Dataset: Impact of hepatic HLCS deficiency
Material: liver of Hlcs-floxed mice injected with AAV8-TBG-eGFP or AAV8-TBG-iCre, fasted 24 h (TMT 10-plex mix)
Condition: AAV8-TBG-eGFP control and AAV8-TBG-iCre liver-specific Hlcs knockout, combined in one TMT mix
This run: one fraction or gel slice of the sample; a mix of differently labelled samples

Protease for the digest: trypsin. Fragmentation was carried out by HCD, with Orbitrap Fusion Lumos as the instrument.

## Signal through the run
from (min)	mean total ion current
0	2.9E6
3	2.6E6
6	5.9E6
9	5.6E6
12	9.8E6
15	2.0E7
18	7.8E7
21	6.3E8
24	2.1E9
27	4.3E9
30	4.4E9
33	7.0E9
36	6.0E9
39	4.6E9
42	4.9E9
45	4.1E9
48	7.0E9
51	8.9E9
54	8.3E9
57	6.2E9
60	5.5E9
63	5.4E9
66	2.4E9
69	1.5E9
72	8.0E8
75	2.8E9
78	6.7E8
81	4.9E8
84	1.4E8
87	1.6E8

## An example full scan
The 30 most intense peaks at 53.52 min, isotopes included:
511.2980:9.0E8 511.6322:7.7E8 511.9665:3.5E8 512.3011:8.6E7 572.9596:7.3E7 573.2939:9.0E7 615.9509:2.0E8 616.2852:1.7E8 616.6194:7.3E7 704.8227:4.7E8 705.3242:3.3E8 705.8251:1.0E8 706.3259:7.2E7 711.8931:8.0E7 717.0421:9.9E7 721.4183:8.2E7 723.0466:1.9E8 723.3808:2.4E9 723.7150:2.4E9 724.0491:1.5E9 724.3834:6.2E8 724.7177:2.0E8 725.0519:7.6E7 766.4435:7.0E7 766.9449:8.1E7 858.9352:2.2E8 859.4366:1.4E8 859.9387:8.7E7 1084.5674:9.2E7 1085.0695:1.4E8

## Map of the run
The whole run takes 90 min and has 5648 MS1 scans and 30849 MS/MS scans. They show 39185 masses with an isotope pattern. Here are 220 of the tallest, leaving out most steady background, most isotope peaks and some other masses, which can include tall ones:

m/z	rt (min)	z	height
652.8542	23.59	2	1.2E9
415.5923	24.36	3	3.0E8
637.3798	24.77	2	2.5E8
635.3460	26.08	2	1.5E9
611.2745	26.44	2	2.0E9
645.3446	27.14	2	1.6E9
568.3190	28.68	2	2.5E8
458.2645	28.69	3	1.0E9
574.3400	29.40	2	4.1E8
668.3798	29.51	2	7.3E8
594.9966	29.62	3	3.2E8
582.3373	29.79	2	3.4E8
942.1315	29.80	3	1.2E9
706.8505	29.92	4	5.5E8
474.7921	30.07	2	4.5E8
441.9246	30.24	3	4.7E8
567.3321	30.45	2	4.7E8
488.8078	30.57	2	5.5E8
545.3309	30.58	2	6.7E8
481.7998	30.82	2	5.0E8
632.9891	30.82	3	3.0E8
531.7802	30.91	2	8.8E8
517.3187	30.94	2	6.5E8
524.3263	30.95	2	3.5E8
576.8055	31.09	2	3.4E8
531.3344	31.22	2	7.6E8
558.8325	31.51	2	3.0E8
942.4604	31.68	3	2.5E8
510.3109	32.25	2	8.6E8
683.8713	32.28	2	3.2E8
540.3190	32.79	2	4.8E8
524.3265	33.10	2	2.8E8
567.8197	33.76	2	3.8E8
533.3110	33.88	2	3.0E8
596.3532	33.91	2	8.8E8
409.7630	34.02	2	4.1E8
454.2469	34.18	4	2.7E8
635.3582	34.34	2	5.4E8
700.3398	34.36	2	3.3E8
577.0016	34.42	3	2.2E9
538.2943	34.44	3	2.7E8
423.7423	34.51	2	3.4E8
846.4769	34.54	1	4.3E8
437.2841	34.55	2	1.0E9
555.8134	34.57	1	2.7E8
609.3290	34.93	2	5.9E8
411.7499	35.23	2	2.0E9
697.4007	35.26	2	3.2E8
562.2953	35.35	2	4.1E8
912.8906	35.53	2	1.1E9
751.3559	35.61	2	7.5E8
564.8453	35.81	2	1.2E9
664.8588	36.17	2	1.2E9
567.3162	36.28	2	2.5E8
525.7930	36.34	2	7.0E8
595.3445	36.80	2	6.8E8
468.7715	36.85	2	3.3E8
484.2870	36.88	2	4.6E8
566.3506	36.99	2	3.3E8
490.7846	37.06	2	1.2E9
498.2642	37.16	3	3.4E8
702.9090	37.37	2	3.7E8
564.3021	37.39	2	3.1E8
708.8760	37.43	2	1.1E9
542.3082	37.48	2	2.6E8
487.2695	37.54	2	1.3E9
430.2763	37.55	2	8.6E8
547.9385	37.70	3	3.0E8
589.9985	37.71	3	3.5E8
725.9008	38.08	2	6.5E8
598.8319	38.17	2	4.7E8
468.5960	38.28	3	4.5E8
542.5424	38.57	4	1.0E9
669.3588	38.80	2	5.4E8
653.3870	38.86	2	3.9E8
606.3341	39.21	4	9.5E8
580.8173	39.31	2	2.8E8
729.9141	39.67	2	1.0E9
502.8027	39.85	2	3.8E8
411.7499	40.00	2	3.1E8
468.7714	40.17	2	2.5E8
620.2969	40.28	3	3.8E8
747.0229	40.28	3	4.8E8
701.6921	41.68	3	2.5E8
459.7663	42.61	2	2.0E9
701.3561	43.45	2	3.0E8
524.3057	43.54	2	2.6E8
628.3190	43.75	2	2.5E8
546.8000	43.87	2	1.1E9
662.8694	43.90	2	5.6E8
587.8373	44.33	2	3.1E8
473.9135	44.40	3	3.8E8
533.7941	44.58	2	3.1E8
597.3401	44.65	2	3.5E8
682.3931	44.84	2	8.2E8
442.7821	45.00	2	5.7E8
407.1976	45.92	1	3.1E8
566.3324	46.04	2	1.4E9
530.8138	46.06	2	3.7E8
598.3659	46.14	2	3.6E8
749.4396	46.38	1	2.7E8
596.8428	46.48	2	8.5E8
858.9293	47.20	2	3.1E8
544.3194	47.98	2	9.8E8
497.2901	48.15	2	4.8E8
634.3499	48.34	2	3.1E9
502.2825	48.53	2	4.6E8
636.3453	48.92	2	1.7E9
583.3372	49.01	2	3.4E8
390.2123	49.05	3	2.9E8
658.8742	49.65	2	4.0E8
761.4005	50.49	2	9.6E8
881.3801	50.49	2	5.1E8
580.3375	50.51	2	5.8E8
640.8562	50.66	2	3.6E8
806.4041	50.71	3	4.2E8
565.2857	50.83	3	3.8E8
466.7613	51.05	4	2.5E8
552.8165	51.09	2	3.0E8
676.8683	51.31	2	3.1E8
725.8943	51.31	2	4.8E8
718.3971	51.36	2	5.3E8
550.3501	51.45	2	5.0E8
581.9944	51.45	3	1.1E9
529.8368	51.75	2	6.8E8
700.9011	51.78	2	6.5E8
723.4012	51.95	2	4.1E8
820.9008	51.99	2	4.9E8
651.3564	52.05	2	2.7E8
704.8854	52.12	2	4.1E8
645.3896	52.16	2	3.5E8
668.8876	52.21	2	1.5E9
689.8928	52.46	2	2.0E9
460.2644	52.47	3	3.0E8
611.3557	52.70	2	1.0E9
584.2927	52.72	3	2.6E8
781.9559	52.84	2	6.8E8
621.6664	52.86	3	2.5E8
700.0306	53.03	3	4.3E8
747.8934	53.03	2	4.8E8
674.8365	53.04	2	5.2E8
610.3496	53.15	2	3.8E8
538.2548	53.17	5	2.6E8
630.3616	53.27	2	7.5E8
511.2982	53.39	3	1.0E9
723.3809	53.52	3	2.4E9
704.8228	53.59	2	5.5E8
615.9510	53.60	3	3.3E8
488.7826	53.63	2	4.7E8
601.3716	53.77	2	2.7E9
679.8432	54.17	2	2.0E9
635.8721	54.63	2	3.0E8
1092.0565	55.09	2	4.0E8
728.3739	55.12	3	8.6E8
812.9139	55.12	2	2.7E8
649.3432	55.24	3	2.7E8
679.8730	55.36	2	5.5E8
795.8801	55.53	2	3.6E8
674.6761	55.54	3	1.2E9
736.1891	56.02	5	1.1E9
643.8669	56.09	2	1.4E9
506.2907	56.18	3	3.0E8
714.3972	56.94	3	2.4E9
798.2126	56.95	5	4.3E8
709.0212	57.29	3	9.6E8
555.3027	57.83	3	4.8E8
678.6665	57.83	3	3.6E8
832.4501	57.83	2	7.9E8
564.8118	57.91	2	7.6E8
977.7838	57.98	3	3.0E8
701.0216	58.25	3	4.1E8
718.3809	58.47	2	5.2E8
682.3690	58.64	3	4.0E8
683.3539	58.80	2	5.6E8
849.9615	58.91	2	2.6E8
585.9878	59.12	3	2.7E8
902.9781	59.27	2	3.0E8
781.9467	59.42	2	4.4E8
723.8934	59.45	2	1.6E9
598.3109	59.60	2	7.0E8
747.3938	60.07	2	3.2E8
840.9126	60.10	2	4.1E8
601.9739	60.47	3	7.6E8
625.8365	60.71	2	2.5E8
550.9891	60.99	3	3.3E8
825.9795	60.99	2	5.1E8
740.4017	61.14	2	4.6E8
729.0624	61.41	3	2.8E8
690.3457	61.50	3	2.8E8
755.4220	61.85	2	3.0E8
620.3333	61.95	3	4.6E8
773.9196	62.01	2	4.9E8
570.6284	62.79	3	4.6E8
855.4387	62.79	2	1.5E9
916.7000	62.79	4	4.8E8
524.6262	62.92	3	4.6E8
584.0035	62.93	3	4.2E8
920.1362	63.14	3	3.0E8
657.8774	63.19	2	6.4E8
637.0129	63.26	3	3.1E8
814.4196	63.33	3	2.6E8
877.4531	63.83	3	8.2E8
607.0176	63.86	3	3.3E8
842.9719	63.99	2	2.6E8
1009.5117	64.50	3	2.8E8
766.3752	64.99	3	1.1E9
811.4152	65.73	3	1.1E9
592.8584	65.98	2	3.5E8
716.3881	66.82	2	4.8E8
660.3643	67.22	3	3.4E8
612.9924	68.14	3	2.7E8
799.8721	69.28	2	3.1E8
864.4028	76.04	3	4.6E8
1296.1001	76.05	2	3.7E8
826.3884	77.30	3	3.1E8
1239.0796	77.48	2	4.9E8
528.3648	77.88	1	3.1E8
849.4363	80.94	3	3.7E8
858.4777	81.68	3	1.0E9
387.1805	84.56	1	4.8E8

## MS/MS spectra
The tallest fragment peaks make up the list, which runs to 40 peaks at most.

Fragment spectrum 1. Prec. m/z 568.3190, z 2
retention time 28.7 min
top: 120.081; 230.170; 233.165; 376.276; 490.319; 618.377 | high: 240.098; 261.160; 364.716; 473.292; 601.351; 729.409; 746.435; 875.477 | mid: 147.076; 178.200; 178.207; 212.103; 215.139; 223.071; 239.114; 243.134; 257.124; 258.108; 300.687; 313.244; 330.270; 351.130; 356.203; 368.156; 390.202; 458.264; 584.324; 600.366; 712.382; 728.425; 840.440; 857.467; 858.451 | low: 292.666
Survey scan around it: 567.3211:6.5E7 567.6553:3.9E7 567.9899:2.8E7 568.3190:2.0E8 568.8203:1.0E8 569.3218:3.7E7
Assigned peaks:
376.276	y1+
490.319	y2+
618.377	y3+
746.435	y4+
875.477	y5+
261.160	b2+
390.202	b3+
473.292	y2-NH3+
600.366	y3-H2O+
601.351	y3-NH3+
728.425	y4-H2O+
729.409	y4-NH3+
857.467	y5-H2O+
858.451	y5-NH3+
233.165	a2+
215.139	internal LE-CO
240.098	internal EQ-H2O
243.134	internal LE
257.124	internal QQ
258.108	internal EQ
120.081	immonium F
230.170	intact tag
Candidate peptides:
#1 FLEQQNK[TMT6plex]: very strong, 99%
From: Keratin, type II cytoskeletal 5 (Krt5, Q922U2) (or a close relative), a common contaminant

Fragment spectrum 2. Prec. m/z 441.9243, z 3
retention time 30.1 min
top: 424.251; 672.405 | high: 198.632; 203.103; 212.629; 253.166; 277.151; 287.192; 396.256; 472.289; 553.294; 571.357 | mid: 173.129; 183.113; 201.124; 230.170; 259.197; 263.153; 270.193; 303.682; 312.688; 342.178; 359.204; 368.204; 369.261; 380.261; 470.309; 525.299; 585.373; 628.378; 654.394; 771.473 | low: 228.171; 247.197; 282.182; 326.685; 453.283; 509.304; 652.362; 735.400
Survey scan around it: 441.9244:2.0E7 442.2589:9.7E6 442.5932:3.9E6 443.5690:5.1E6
Assigned peaks:
203.103	y2+
359.204	y3+
472.289	y4+
571.357	y5+
672.405	y6+
771.473	y7+
287.192	b1+
424.251	b2+
212.629	b2++
553.294	b3+
277.151	b3++
652.362	b4+
326.685	b4++
342.178	y3-NH3+
654.394	y6-H2O+
735.400	b5-H2O+
368.204	b5-H2O++
259.197	a1+
396.256	a2+
525.299	a3+
173.129	internal VT-CO
183.113	internal VT-H2O
201.124	internal VT
270.193	internal LR
369.261	internal VLR
470.309	internal TVLR
230.170	intact tag
Candidate peptides:
#1 [TMT6plex]-GHEVTVLRPS: very strong, 99%
From: UDP-glucuronosyltransferase 2B17 (Ugt2b17, P17717)

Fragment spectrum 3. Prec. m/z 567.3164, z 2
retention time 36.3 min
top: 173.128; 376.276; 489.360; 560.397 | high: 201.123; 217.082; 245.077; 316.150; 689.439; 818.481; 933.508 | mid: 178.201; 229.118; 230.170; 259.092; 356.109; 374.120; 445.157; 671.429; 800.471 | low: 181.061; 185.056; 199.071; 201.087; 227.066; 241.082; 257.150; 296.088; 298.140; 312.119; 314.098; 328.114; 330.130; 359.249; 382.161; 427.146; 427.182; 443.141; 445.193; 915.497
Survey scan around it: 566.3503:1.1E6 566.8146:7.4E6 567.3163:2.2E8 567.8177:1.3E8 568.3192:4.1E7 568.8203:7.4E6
Assigned peaks:
376.276	y1+
489.360	y2+
560.397	y3+
689.439	y4+
818.481	y5+
933.508	y6+
201.123	b2+
316.150	b3+
445.193	b4+
359.249	y1-NH3+
671.429	y4-H2O+
800.471	y5-H2O+
915.497	y6-H2O+
298.140	b3-H2O+
427.182	b4-H2O+
173.128	a2+
201.087	internal EA
217.082	internal DE-CO
227.066	internal DE-H2O
229.118	internal LD
241.082	internal EE-H2O
245.077	internal DE
259.092	internal EE
312.119	internal EEA-H2O
330.130	internal EEA
356.109	internal DEE-H2O
374.120	internal DEE
445.157	internal DEEA
230.170	intact tag
Candidate peptides:
#1 SLDEEAIK[TMT6plex]: very strong, 99%
From: Murinoglobulin-1 (Mug1, P28665) (or a close relative)

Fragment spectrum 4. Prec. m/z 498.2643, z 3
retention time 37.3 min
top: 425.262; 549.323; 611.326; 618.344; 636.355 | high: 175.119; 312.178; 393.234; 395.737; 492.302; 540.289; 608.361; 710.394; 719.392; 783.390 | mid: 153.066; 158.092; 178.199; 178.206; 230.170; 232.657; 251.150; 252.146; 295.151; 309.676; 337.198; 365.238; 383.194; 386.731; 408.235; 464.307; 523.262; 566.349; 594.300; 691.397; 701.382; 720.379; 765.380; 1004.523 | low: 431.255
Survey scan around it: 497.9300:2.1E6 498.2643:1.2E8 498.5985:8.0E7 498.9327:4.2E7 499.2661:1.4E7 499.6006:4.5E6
Assigned peaks:
175.119	y1+
312.178	y2+
425.262	y3+
540.289	y4+
611.326	y5+
710.394	y6+
393.234	b1+
492.302	b2+
549.323	b3+
636.355	b4+
783.390	b5+
158.092	y1-NH3+
295.151	y2-NH3+
408.235	y3-NH3+
523.262	y4-NH3+
594.300	y5-NH3+
618.344	b4-H2O+
719.392	b5-CH4SO+
765.380	b5-H2O+
1004.523	b8-CH4SO+
365.238	a1+
464.307	a2+
608.361	a4+
251.150	internal IH
230.170	intact tag
Candidate peptides:
#1 [TMT6plex]-YVGSM[Oxidation]VADIHR: very strong, 99%
From: Fructose-1,6-bisphosphatase 1 (Fbp1, Q9QXD6)

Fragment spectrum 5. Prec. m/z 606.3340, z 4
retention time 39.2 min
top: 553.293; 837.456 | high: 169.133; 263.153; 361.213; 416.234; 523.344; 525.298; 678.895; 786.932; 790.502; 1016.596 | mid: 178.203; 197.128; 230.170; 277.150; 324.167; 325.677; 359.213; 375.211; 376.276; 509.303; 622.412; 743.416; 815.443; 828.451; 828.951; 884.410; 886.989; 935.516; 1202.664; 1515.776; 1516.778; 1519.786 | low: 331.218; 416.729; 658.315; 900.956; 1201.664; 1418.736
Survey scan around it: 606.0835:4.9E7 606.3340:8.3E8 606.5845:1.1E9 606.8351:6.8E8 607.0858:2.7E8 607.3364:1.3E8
Assigned peaks:
376.276	y1+
523.344	y2+
622.412	y3+
790.502	y5+
1016.596	y7+
678.895	y10++
743.416	y11++
786.932	y12++
837.456	y13++
886.989	y14++
935.516	y15++
359.213	b1+
416.234	b2+
553.293	b3+
277.150	b3++
325.677	b4++
375.211	b5++
900.956	b15++
828.451	y13-H2O++
416.729	b6-H2O++
331.218	a1+
525.298	a3+
169.133	internal PV-CO
197.128	internal PV
230.170	intact tag
828.951	y13-H2O++ isotope
Candidate peptides:
#1 [TMT6plex]-EGHPVTSEPSRPEPAVFK[TMT6plex]: very strong, 99%
From: Thiosulfate sulfurtransferase (Tst, P52196)

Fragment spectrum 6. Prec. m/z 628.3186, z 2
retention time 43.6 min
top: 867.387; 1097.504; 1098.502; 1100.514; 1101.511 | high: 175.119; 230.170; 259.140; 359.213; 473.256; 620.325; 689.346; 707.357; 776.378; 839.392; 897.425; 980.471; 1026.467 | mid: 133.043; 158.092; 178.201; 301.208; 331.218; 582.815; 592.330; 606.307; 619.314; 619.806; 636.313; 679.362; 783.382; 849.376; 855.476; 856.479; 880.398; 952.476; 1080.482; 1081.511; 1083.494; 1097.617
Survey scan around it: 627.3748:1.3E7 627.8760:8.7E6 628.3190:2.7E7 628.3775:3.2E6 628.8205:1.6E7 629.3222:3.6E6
Assigned peaks:
175.119	y1+
636.313	y5+
783.382	y6+
897.425	y7+
359.213	b1+
473.256	b2+
620.325	b3+
707.357	b4+
867.387	b5+
980.471	b6+
1081.511	b7+
158.092	y1-NH3+
259.140	y2-NH3+
880.398	y7-NH3+
689.346	b4-H2O+
849.376	b5-H2O+
331.218	a1+
592.330	a3+
679.362	a4+
839.392	a5+
952.476	a6+
619.314	precursor-H2O++
619.806	precursor-NH3++
133.043	immonium C(cam)
230.170	intact tag
Candidate peptides:
#1 [TMT6plex]-ENFSC[Carbamidomethyl]LTR: very strong, 99%
From: Malate dehydrogenase, cytoplasmic (Mdh1, P14152)

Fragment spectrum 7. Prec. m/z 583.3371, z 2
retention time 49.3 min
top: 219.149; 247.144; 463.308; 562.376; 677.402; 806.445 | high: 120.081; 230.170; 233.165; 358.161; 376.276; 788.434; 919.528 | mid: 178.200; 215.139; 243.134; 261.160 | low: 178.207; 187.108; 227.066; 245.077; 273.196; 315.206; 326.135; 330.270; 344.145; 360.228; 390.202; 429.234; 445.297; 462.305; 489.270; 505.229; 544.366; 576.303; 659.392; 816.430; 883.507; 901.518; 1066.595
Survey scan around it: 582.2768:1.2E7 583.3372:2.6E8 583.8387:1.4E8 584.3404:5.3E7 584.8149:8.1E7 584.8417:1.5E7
Assigned peaks:
376.276	y1+
463.308	y2+
562.376	y3+
677.402	y4+
806.445	y5+
919.528	y6+
1066.595	y7+
247.144	b2+
360.228	b3+
489.270	b4+
445.297	y2-H2O+
544.366	y3-H2O+
659.392	y4-H2O+
788.434	y5-H2O+
901.518	y6-H2O+
219.149	a2+
187.108	internal VS
215.139	internal IE-CO
227.066	internal ED-H2O
233.165	internal FI-CO
243.134	internal IE
245.077	internal ED
261.160	internal FI
326.135	internal EDV-H2O
344.145	internal EDV
358.161	internal IED
390.202	internal FIE
505.229	internal FIED
120.081	immonium F
230.170	intact tag
Candidate peptides:
#1 VFIEDVSK[TMT6plex]: very strong, 99%
From: Argininosuccinate synthase (Ass1, P16460)

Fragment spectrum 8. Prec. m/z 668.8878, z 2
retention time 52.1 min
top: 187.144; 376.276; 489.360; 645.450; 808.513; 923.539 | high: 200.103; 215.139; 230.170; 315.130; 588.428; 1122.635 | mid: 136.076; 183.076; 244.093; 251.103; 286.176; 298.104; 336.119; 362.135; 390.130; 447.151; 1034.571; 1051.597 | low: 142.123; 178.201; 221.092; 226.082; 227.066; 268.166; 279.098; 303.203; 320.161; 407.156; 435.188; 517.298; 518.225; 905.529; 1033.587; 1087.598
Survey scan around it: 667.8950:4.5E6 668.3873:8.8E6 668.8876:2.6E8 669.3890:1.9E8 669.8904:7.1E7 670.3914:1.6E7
Assigned peaks:
376.276	y1+
489.360	y2+
588.428	y3+
645.450	y4+
808.513	y5+
923.539	y6+
1051.597	y7+
1122.635	y8+
215.139	b2+
286.176	b3+
905.529	y6-H2O+
1033.587	y7-H2O+
1034.571	y7-NH3+
517.298	y7-H2O++
268.166	b3-H2O+
187.144	a2+
200.103	internal AQ
221.092	internal YG
244.093	internal QD
251.103	internal DY-CO
279.098	internal DY
315.130	internal AQD
320.161	internal YGV
336.119	internal DYG
407.156	internal QDY
435.188	internal DYGV
136.076	immonium Y
230.170	intact tag
Candidate peptides:
#1 TIAQDYGVLK[TMT6plex]: very strong, 99%
From: Peroxiredoxin-1 (Prdx1, P35700)

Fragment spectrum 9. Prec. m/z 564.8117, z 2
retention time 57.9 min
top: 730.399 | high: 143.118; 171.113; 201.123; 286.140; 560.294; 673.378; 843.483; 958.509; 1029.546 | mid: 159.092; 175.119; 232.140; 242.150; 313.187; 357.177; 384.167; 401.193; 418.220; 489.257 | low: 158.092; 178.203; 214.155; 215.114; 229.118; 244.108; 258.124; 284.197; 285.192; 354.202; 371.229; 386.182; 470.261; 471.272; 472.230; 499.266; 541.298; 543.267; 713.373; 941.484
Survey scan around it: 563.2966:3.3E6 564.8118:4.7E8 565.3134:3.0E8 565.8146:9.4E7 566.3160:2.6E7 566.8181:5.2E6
Assigned peaks:
175.119	y1+
232.140	y2+
418.220	y3+
489.257	y4+
560.294	y5+
673.378	y6+
730.399	y7+
843.483	y8+
958.509	y9+
1029.546	y10+
171.113	b2+
286.140	b3+
158.092	y1-NH3+
215.114	y2-NH3+
401.193	y3-NH3+
472.230	y4-NH3+
543.267	y5-NH3+
713.373	y7-NH3+
941.484	y9-NH3+
143.118	a2+
201.123	internal DI-CO
229.118	internal DI
242.150	internal GLA
244.108	internal WG
258.124	internal AW
284.197	internal IGL
313.187	internal GLAA
357.177	internal ADIG
386.182	internal AAWG
159.092	immonium W
Candidate peptides:
#1 VADIGLAAWGR: very strong, 99%
From: Adenosylhomocysteinase (Ahcy, P50247)

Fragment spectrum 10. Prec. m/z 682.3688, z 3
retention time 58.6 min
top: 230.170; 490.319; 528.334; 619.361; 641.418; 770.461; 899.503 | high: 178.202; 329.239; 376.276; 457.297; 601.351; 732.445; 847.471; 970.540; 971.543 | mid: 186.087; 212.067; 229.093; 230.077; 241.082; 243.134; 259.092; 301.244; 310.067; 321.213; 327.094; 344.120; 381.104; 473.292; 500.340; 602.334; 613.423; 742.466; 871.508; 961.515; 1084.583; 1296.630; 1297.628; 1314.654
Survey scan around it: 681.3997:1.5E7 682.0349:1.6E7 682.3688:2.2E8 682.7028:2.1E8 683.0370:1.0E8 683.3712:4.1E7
Assigned peaks:
376.276	y1+
490.319	y2+
619.361	y3+
732.445	y4+
847.471	y5+
961.515	y6+
329.239	b1+
457.297	b2+
528.334	b3+
641.418	b4+
770.461	b5+
899.503	b6+
970.540	b7+
1084.583	b8+
473.292	y2-NH3+
601.351	y3-H2O+
602.334	y3-NH3+
1296.630	b10-NH3+
301.244	a1+
500.340	a3+
613.423	a4+
742.466	a5+
871.508	a6+
186.087	internal AN
229.093	internal NN
230.077	internal ND
241.082	internal EE-H2O
243.134	internal LE
259.092	internal EE
344.120	internal NND
230.170	intact tag
971.543	b7+ isotope
1297.628	b10-NH3+ isotope
Candidate peptides:
#1 [TMT6plex]-VQALEEANNDLENK[TMT6plex]: very strong, 99%
From: Keratin, type I cytoskeletal 9 (KRT9, P35527, Homo sapiens) (or a close relative), a common contaminant

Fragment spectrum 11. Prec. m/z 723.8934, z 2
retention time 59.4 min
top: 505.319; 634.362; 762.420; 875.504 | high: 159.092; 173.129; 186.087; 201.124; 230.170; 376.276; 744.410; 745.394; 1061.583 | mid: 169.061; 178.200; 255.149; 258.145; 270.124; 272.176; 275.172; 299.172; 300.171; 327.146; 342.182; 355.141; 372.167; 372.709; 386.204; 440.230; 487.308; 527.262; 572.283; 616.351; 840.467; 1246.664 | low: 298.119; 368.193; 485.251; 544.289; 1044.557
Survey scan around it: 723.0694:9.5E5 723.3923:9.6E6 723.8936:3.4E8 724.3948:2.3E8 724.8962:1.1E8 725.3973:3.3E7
Assigned peaks:
376.276	y1+
505.319	y2+
634.362	y3+
762.420	y4+
875.504	y5+
1061.583	y6+
1246.664	y8+
201.124	b2+
258.145	b3+
386.204	b4+
572.283	b5+
487.308	y2-H2O+
616.351	y3-H2O+
744.410	y4-H2O+
745.394	y4-NH3+
1044.557	y6-NH3+
368.193	b4-H2O+
173.129	a2+
544.289	a5+
186.087	internal GQ
272.176	internal WL-CO
299.172	internal LGQ
300.171	internal WL
372.167	internal GQW
485.251	internal LGQW
159.092	immonium W
230.170	intact tag
Candidate peptides:
#1 SLGQWLQEEK[TMT6plex]: very strong, 99%
From: Carbamoyl-phosphate synthase [ammonia], mitochondrial (Cps1, Q8C196)

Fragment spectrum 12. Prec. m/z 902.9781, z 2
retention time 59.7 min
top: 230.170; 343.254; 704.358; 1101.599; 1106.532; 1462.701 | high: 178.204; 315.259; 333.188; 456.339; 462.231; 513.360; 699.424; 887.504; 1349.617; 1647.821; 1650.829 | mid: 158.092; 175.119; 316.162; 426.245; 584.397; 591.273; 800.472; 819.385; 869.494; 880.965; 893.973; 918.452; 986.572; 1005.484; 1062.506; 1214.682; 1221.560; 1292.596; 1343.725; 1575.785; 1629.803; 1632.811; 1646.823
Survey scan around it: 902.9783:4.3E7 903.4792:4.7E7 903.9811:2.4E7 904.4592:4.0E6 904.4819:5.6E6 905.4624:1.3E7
Assigned peaks:
175.119	y1+
333.188	y3+
462.231	y4+
591.273	y5+
704.358	y6+
819.385	y7+
918.452	y8+
1005.484	y9+
1106.532	y10+
1221.560	y11+
1292.596	y12+
1349.617	y13+
1462.701	y14+
343.254	b1+
456.339	b2+
513.360	b3+
584.397	b4+
699.424	b5+
800.472	b6+
887.504	b7+
986.572	b8+
1101.599	b9+
1214.682	b10+
1343.725	b11+
158.092	y1-NH3+
316.162	y3-NH3+
869.494	b7-H2O+
315.259	a1+
893.973	precursor-H2O++
230.170	intact tag
Candidate peptides:
#1 [TMT6plex]-ILGADTSVDLEETGR: very strong, 99%
From: ATP synthase F(1) complex subunit alpha, mitochondrial (Atp5f1a, Q03265)

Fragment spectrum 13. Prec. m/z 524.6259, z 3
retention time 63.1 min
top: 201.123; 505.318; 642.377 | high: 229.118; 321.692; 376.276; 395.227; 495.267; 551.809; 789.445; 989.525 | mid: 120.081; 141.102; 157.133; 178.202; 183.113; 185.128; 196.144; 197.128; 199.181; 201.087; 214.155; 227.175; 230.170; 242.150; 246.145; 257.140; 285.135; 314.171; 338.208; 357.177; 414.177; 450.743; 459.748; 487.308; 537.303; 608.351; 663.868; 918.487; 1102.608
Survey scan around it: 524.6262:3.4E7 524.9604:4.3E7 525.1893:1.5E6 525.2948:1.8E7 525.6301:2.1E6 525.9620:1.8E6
Assigned peaks:
376.276	y1+
505.318	y2+
642.377	y3+
321.692	y3++
789.445	y4+
395.227	y4++
918.487	y5+
459.748	y5++
989.525	y6+
495.267	y6++
1102.608	y7+
551.809	y7++
608.351	y8++
229.118	b2+
357.177	b3+
487.308	y2-H2O+
450.743	y5-H2O++
663.868	y9-NH3++
201.123	a2+
157.133	internal LA-CO
185.128	internal LA
199.181	internal IL-CO
201.087	internal AE
214.155	internal LQ-CO
227.175	internal IL
242.150	internal LQ
257.140	internal FH-CO
285.135	internal FH
314.171	internal LAE
414.177	internal EFH
120.081	immonium F
230.170	intact tag
Candidate peptides:
#1 DLQILAEFHEK[TMT6plex]: very strong, 99%
From: Serine (or cysteine) peptidase inhibitor, clade A, member 3K (Serpina3k, A0A0R4J0I1) (or a close relative)

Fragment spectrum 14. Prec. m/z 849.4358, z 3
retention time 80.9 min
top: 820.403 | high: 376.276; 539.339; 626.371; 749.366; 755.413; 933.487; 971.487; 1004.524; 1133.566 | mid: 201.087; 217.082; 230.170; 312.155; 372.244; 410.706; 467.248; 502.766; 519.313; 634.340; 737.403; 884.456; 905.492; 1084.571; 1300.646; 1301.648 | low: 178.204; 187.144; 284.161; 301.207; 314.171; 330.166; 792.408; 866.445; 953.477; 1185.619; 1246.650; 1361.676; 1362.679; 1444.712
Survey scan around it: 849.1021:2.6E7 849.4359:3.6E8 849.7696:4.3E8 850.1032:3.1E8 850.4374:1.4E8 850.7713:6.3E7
Assigned peaks:
376.276	y1+
539.339	y2+
626.371	y3+
755.413	y4+
884.456	y5+
971.487	y6+
1084.571	y7+
1185.619	y8+
1300.646	y9+
301.207	b1+
372.244	b2+
519.313	b3+
634.340	b4+
749.366	b5+
820.403	b6+
933.487	b7+
1004.524	b8+
1133.566	b9+
1246.650	b10+
1361.676	b11+
737.403	y4-H2O+
866.445	y5-H2O+
953.477	y6-H2O+
1444.712	b12-H2O+
792.408	a6+
905.492	a7+
201.087	internal AE
217.082	internal DT
312.155	internal LDT-H2O
314.171	internal IAE
330.166	internal LDT
230.170	intact tag
1301.648	y9+ isotope
1362.679	b11+ isotope
Candidate peptides:
#1 [TMT6plex]-AAFDDAIAELDTLSEESYK[TMT6plex]: very strong, 99%
From: 14-3-3 protein epsilon (Ywhae, P62259)

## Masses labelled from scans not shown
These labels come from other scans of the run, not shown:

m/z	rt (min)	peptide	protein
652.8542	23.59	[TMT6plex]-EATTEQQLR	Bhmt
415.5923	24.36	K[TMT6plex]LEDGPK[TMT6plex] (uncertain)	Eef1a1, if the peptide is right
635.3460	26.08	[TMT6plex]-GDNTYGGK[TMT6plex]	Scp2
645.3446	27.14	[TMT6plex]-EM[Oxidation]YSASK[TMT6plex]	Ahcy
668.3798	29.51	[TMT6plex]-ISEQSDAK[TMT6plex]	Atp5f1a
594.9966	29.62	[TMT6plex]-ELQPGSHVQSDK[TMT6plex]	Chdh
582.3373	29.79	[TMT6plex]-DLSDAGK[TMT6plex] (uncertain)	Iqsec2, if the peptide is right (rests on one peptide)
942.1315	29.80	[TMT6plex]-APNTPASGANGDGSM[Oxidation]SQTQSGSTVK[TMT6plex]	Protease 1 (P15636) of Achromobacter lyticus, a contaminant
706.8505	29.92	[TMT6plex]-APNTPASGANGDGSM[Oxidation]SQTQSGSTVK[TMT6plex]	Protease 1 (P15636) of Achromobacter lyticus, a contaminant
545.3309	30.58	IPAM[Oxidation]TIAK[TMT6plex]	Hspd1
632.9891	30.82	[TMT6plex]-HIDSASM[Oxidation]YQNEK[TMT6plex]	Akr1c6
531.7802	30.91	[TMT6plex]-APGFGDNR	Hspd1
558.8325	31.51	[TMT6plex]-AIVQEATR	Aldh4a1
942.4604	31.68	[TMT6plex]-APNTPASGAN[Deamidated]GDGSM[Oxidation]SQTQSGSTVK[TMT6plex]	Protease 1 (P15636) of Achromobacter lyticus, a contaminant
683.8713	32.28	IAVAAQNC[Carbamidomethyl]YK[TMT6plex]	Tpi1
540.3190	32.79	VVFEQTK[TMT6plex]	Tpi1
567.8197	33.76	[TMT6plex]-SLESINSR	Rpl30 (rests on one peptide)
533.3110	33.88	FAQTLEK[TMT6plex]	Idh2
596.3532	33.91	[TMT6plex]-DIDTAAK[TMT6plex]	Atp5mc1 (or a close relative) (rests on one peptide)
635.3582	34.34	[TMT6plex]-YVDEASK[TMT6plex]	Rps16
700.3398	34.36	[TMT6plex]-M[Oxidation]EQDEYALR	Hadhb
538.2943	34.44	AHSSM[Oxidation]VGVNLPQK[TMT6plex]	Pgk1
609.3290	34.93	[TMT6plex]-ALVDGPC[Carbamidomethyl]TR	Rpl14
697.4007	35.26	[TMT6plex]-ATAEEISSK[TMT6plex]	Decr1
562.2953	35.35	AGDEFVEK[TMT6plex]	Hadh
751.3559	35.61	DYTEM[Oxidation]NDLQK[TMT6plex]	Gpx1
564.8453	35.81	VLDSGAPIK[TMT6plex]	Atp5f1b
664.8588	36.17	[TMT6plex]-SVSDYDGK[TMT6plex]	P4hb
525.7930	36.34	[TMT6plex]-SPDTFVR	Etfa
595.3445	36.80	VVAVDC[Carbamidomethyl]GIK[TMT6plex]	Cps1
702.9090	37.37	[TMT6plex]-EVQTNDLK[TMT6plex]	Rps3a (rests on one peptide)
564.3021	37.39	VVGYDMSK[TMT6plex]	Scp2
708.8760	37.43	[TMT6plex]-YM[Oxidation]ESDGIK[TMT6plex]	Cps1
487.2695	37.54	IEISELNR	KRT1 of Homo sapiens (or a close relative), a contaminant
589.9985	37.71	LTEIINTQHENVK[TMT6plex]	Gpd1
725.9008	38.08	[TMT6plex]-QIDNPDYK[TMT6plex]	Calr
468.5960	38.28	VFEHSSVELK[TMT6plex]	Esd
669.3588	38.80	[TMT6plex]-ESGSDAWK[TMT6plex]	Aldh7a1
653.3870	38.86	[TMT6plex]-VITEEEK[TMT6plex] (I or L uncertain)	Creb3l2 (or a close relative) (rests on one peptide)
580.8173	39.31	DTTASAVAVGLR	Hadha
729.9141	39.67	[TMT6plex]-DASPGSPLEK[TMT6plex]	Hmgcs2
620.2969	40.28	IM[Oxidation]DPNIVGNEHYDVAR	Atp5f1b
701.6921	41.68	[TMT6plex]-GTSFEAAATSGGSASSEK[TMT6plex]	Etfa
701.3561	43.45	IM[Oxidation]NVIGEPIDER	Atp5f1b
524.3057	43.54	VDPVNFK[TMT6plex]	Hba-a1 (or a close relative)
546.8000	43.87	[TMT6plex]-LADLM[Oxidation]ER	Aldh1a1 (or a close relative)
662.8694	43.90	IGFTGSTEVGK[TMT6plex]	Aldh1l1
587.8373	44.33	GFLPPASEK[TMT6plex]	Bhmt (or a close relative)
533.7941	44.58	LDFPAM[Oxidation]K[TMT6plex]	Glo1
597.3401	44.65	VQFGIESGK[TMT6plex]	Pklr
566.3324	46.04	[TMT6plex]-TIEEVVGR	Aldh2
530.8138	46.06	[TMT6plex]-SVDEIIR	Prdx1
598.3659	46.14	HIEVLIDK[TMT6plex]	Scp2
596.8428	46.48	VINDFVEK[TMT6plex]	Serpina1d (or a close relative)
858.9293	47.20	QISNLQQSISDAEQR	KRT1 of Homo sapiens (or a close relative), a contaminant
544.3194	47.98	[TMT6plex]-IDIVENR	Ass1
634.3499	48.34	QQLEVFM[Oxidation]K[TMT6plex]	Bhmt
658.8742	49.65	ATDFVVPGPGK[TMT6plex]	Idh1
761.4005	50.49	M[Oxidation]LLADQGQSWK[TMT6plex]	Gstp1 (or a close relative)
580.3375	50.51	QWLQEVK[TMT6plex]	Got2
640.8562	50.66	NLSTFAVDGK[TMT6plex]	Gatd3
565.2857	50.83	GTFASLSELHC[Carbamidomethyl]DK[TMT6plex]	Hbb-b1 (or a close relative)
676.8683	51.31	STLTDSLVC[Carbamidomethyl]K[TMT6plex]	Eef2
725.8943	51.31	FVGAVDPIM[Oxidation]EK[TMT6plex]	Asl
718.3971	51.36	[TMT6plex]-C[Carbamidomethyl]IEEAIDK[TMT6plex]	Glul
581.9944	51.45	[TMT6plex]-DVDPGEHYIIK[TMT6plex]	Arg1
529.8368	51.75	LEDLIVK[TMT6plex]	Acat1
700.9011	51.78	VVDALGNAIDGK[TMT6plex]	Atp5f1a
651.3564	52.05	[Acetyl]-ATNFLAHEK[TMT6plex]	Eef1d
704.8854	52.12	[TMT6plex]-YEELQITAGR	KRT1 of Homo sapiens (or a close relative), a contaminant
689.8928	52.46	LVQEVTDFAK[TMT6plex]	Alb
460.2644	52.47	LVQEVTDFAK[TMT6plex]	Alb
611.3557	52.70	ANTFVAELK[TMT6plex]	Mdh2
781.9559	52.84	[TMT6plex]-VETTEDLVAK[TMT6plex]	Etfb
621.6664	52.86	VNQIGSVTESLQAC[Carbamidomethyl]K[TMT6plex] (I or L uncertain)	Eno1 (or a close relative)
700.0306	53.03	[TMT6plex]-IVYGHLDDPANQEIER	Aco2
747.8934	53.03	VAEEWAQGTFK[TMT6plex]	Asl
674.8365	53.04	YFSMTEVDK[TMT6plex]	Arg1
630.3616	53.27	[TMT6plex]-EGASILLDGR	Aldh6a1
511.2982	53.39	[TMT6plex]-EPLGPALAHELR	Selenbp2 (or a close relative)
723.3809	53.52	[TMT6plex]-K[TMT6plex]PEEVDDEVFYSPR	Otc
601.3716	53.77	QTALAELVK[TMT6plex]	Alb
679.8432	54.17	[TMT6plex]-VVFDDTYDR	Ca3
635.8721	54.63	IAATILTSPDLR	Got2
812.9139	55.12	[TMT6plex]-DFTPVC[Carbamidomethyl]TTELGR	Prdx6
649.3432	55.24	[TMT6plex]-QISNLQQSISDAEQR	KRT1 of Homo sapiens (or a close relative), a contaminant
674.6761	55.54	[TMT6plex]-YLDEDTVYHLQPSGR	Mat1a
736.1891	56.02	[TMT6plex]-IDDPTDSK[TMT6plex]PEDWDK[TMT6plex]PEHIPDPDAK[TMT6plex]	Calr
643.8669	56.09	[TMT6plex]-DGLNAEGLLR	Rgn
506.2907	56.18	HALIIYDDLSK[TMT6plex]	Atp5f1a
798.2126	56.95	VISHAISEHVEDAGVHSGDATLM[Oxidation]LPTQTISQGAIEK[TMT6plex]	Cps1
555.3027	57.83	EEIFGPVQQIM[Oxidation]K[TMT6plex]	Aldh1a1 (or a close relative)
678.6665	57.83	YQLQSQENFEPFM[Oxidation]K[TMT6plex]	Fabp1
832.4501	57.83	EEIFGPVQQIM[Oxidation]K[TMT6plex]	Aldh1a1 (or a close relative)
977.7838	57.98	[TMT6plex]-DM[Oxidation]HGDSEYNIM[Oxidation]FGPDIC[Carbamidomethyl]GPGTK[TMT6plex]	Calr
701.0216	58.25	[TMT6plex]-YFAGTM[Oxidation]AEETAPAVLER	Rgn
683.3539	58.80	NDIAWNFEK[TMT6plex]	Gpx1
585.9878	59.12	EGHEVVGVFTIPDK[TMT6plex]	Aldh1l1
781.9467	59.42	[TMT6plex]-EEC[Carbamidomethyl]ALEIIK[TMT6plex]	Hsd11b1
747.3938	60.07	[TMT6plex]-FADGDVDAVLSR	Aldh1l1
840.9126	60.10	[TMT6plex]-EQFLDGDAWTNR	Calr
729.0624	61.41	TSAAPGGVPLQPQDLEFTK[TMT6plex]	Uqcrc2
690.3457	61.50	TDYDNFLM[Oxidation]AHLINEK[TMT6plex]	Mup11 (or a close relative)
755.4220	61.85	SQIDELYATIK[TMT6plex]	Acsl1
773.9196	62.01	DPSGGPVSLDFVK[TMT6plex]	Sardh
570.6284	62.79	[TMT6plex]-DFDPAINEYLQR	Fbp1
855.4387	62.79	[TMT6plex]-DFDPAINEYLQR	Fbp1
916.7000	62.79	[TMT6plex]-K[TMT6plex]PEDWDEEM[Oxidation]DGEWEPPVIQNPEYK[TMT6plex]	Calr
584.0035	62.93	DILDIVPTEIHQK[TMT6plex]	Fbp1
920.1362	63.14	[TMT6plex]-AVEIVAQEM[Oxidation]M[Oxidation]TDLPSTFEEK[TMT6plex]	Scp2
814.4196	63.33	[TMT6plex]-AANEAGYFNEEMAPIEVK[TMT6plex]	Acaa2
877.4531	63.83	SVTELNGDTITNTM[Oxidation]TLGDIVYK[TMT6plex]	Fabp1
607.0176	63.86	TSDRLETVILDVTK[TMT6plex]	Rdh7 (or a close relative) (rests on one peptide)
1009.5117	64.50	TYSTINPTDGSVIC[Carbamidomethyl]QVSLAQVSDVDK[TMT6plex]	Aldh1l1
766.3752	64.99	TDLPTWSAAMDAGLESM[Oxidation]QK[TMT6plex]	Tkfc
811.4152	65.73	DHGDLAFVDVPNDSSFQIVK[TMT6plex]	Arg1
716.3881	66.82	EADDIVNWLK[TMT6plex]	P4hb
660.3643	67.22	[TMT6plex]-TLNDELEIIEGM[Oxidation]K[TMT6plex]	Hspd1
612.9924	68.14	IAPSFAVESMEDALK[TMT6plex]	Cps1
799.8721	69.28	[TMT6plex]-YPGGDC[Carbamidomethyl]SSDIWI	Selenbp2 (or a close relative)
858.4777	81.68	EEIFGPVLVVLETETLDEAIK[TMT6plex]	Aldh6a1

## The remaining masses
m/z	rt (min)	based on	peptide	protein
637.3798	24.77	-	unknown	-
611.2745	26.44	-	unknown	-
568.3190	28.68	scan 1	FLEQQNK[TMT6plex]	Krt5 (or a close relative), a contaminant
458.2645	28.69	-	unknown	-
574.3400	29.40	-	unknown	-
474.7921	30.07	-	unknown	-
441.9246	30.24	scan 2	[TMT6plex]-GHEVTVLRPS	Ugt2b17
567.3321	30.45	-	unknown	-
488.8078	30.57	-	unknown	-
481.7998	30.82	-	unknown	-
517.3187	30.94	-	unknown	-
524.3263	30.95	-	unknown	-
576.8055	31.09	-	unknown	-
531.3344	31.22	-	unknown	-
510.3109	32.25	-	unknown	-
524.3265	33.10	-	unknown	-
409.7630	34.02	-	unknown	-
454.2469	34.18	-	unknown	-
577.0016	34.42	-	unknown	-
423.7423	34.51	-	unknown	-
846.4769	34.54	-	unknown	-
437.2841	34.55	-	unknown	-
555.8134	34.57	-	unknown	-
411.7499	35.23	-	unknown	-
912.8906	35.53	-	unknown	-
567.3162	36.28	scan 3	SLDEEAIK[TMT6plex]	Mug1 (or a close relative)
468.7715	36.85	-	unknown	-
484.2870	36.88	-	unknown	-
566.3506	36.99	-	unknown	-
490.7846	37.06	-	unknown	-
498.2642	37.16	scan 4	[TMT6plex]-YVGSM[Oxidation]VADIHR	Fbp1
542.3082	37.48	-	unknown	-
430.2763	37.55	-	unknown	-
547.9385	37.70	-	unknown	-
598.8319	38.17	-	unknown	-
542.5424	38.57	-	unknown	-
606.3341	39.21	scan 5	[TMT6plex]-EGHPVTSEPSRPEPAVFK[TMT6plex]	Tst
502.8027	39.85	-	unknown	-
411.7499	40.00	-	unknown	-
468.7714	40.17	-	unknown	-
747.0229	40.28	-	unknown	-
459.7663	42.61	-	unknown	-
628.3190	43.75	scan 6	[TMT6plex]-ENFSC[Carbamidomethyl]LTR	Mdh1
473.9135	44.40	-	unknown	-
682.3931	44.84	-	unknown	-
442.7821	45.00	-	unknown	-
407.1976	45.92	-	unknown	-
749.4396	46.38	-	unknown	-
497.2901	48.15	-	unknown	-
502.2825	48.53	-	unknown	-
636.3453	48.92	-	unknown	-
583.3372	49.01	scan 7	VFIEDVSK[TMT6plex]	Ass1
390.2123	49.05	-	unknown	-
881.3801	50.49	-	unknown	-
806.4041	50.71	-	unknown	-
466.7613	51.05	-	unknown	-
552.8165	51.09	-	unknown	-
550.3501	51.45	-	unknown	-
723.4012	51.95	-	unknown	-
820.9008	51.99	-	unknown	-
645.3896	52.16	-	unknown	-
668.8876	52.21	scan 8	TIAQDYGVLK[TMT6plex]	Prdx1
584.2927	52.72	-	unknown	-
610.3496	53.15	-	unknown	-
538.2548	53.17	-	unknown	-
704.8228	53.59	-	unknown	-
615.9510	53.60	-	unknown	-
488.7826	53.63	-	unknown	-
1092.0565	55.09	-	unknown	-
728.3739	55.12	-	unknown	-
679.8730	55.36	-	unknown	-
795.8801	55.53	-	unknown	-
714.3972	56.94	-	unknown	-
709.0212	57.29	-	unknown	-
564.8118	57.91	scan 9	VADIGLAAWGR	Ahcy
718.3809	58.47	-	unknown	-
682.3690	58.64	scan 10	[TMT6plex]-VQALEEANNDLENK[TMT6plex]	KRT9 of Homo sapiens (or a close relative), a contaminant
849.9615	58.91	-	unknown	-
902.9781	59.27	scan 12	[TMT6plex]-ILGADTSVDLEETGR	Atp5f1a
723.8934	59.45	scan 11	SLGQWLQEEK[TMT6plex]	Cps1
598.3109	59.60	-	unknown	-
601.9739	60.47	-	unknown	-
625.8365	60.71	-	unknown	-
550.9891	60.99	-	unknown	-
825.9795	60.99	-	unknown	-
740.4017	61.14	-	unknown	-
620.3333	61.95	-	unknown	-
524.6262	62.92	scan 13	DLQILAEFHEK[TMT6plex]	Serpina3k (or a close relative)
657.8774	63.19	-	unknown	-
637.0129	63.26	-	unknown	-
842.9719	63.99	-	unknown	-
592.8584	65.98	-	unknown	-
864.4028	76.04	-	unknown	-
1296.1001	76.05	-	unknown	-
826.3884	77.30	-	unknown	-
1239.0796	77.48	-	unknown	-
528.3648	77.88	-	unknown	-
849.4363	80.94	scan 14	[TMT6plex]-AAFDDAIAELDTLSEESYK[TMT6plex]	Ywhae
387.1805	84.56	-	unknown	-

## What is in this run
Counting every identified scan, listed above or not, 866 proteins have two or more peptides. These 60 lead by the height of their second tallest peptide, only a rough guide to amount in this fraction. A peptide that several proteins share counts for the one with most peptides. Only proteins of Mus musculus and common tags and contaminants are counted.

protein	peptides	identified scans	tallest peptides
Albumin (Alb, P07724)	26	106	2.7E9 2.0E9 4.0E8
Betaine--homocysteine S-methyltransferase 1 (Bhmt, O35490)	8	53	3.1E9 1.2E9 3.1E8
Carbamoyl-phosphate synthase [ammonia], mitochondrial (Cps1, Q8C196)	25	128	1.6E9 1.1E9 6.8E8
Arginase-1 (Arg1, Q61176)	9	102	1.1E9 1.1E9 5.2E8
Adenosylhomocysteinase (Ahcy, P50247)	7	22	1.6E9 7.6E8 1.5E8
Methylmalonate-semialdehyde/malonate-semialdehyde dehydrogenase [acylating], mitochondrial (Aldh6a1, Q9EQ20)	8	43	1.0E9 7.5E8 1.6E8
60 kDa heat shock protein, mitochondrial (Hspd1, P63038)	8	23	8.8E8 6.7E8 3.4E8
ATP synthase F(1) complex subunit alpha, mitochondrial (Atp5f1a, Q03265)	13	104	7.3E8 6.5E8 3.0E8
Calreticulin (Calr, P14211)	8	35	1.1E9 6.5E8 4.8E8
Glutathione peroxidase 1 (Gpx1, P11352)	4	13	7.5E8 5.6E8 1.0E7
Protein disulfide-isomerase (P4hb, P09103)	8	80	1.2E9 4.8E8 1.4E8
Aldehyde dehydrogenase 1A1 (Aldh1a1, P24549)	9	24	1.1E9 4.8E8 7.4E7
Argininosuccinate lyase (Asl, Q91YI0)	5	15	4.8E8 4.8E8 1.1E8
Fructose-1,6-bisphosphatase 1 (Fbp1, Q9QXD6)	6	20	1.5E9 4.2E8 3.4E8
Keratin, type II cytoskeletal 1 (KRT1, P04264, Homo sapiens), a common contaminant	15	41	1.3E9 4.1E8 3.1E8
Regucalcin (Rgn, Q64374)	3	10	1.4E9 4.1E8 9.1E6
ATP synthase F(1) complex catalytic subunit beta, mitochondrial (Atp5f1b, P56480)	6	47	1.2E9 3.8E8 3.0E8
Peroxiredoxin-1 (Prdx1, P35700)	3	9	1.5E9 3.7E8 9.4E6
Fatty acid-binding protein, liver (Fabp1, P12710)	5	123	8.2E8 3.6E8 2.3E7
Sterol carrier protein 2 (Scp2, P32020)	7	56	1.5E9 3.6E8 3.1E8
Argininosuccinate synthase (Ass1, P16460)	7	41	9.8E8 3.4E8 8.3E7
Cytosolic 10-formyltetrahydrofolate dehydrogenase (Aldh1l1, Q8R0Y6)	9	44	5.6E8 3.2E8 2.8E8
Triosephosphate isomerase (Tpi1, P17751)	7	18	4.8E8 3.2E8 5.1E7
Selenium-binding protein 2 (Selenbp2, Q63836)	11	89	1.0E9 3.1E8 4.6E7
Aspartate aminotransferase, mitochondrial (Got2, P05202)	4	10	5.8E8 3.0E8 2.7E7
Electron transfer flavoprotein subunit alpha, mitochondrial (Etfa, Q99LC5)	5	107	7.0E8 2.5E8 7.7E7
Thiosulfate sulfurtransferase (Tst, P52196)	4	19	9.5E8 2.4E8 1.2E7
Small ribosomal subunit protein uS9 (Rps16, P14131)	3	5	5.4E8 2.3E8 8.4E6
4-hydroxyphenylpyruvate dioxygenase (Hpd, P49429)	5	74	2.3E8 2.2E8 7.1E7
Aconitate hydratase, mitochondrial (Aco2, Q99KI0)	3	6	4.3E8 2.2E8 3.0E6
Aldehyde dehydrogenase, mitochondrial (Aldh2, P47738)	9	18	1.4E9 2.1E8 6.0E7
Phosphoglycerate kinase 1 (Pgk1, P09411)	3	66	2.7E8 2.0E8 1.2E8
Trifunctional enzyme subunit alpha, mitochondrial (Hadha, Q8BMS1)	9	27	2.8E8 2.0E8 5.6E7
Sarcosine dehydrogenase, mitochondrial (Sardh, Q99LB7)	9	19	4.9E8 2.0E8 3.0E7
S-adenosylmethionine synthase isoform type-1 (Mat1a, Q91X83)	5	16	1.2E9 2.0E8 4.1E7
Indolethylamine N-methyltransferase (Inmt, P40936)	8	22	2.4E8 1.9E8 1.2E8
Heat shock protein HSP 90-beta (Hsp90ab1, P11499)	8	15	2.4E8 1.9E8 2.9E7
3-hydroxyacyl-CoA dehydrogenase type-2 (Hsd17b10, O08756)	2	4	2.1E8 1.9E8
Alpha-enolase (Eno1, P17182)	5	152	2.5E8 1.8E8 1.3E8
Long-chain-fatty-acid--CoA ligase 1 (Acsl1, P41216)	6	18	3.0E8 1.7E8 9.1E7
11-beta-hydroxysteroid dehydrogenase 1 (Hsd11b1, P50172)	4	18	4.4E8 1.7E8 6.2E7
Phosphoglycerate mutase 1 (Pgam1, Q9DBJ1)	5	17	2.3E8 1.7E8 2.7E7
UDP-glucuronosyltransferase 2B17 (Ugt2b17, P17717)	5	9	4.7E8 1.7E8 5.7E7
Alpha-aminoadipic semialdehyde dehydrogenase (Aldh7a1, Q9DBF1)	6	20	5.4E8 1.6E8 7.0E7
Keratin, type I cytoskeletal 9 (KRT9, P35527, Homo sapiens), a common contaminant	12	38	4.0E8 1.5E8 1.3E8
Trifunctional enzyme subunit beta, mitochondrial (Hadhb, Q99JY0)	7	11	3.3E8 1.5E8 4.9E7
3-ketoacyl-CoA thiolase, mitochondrial (Acaa2, Q8BWT1)	6	39	2.6E8 1.4E8 5.3E7
Glutamine synthetase (Glul, P15105)	11	33	5.3E8 1.4E8 7.2E7
Elongation factor 2 (Eef2, P58252)	7	15	3.1E8 1.4E8 2.0E7
Protein disulfide-isomerase A3 (Pdia3, P27773)	5	15	2.0E8 1.4E8 5.7E7
Endoplasmin (Hsp90b1, P08113)	7	106	1.8E8 1.3E8 4.9E7
Succinate dehydrogenase [ubiquinone] flavoprotein subunit, mitochondrial (Sdha, Q8K2B3)	8	28	1.5E8 1.3E8 7.0E7
Pyruvate carboxylase, mitochondrial (Pc, Q05920)	9	21	1.7E8 1.3E8 9.1E7
2,4-dienoyl-CoA reductase [(3E)-enoyl-CoA-producing], mitochondrial (Decr1, Q9CQ62)	3	65	3.2E8 1.2E8 1.1E7
Ribosome-binding protein 1 (Rrbp1, Q99PL5)	18	41	1.5E8 1.2E8 6.0E7
Cytosol aminopeptidase (Lap3, Q9CPY7)	9	26	1.8E8 1.2E8 4.0E7
Murinoglobulin-1 (Mug1, P28665)	9	25	2.5E8 1.2E8 6.0E7
Electron transfer flavoprotein subunit beta (Etfb, Q9DCW4)	4	16	6.8E8 1.2E8 2.1E7
Malate dehydrogenase, mitochondrial (Mdh2, P08249)	3	14	1.0E9 1.2E8 3.8E6
Cytochrome P450 2E1 (Cyp2e1, Q05421)	4	13	2.4E8 1.2E8 6.8E7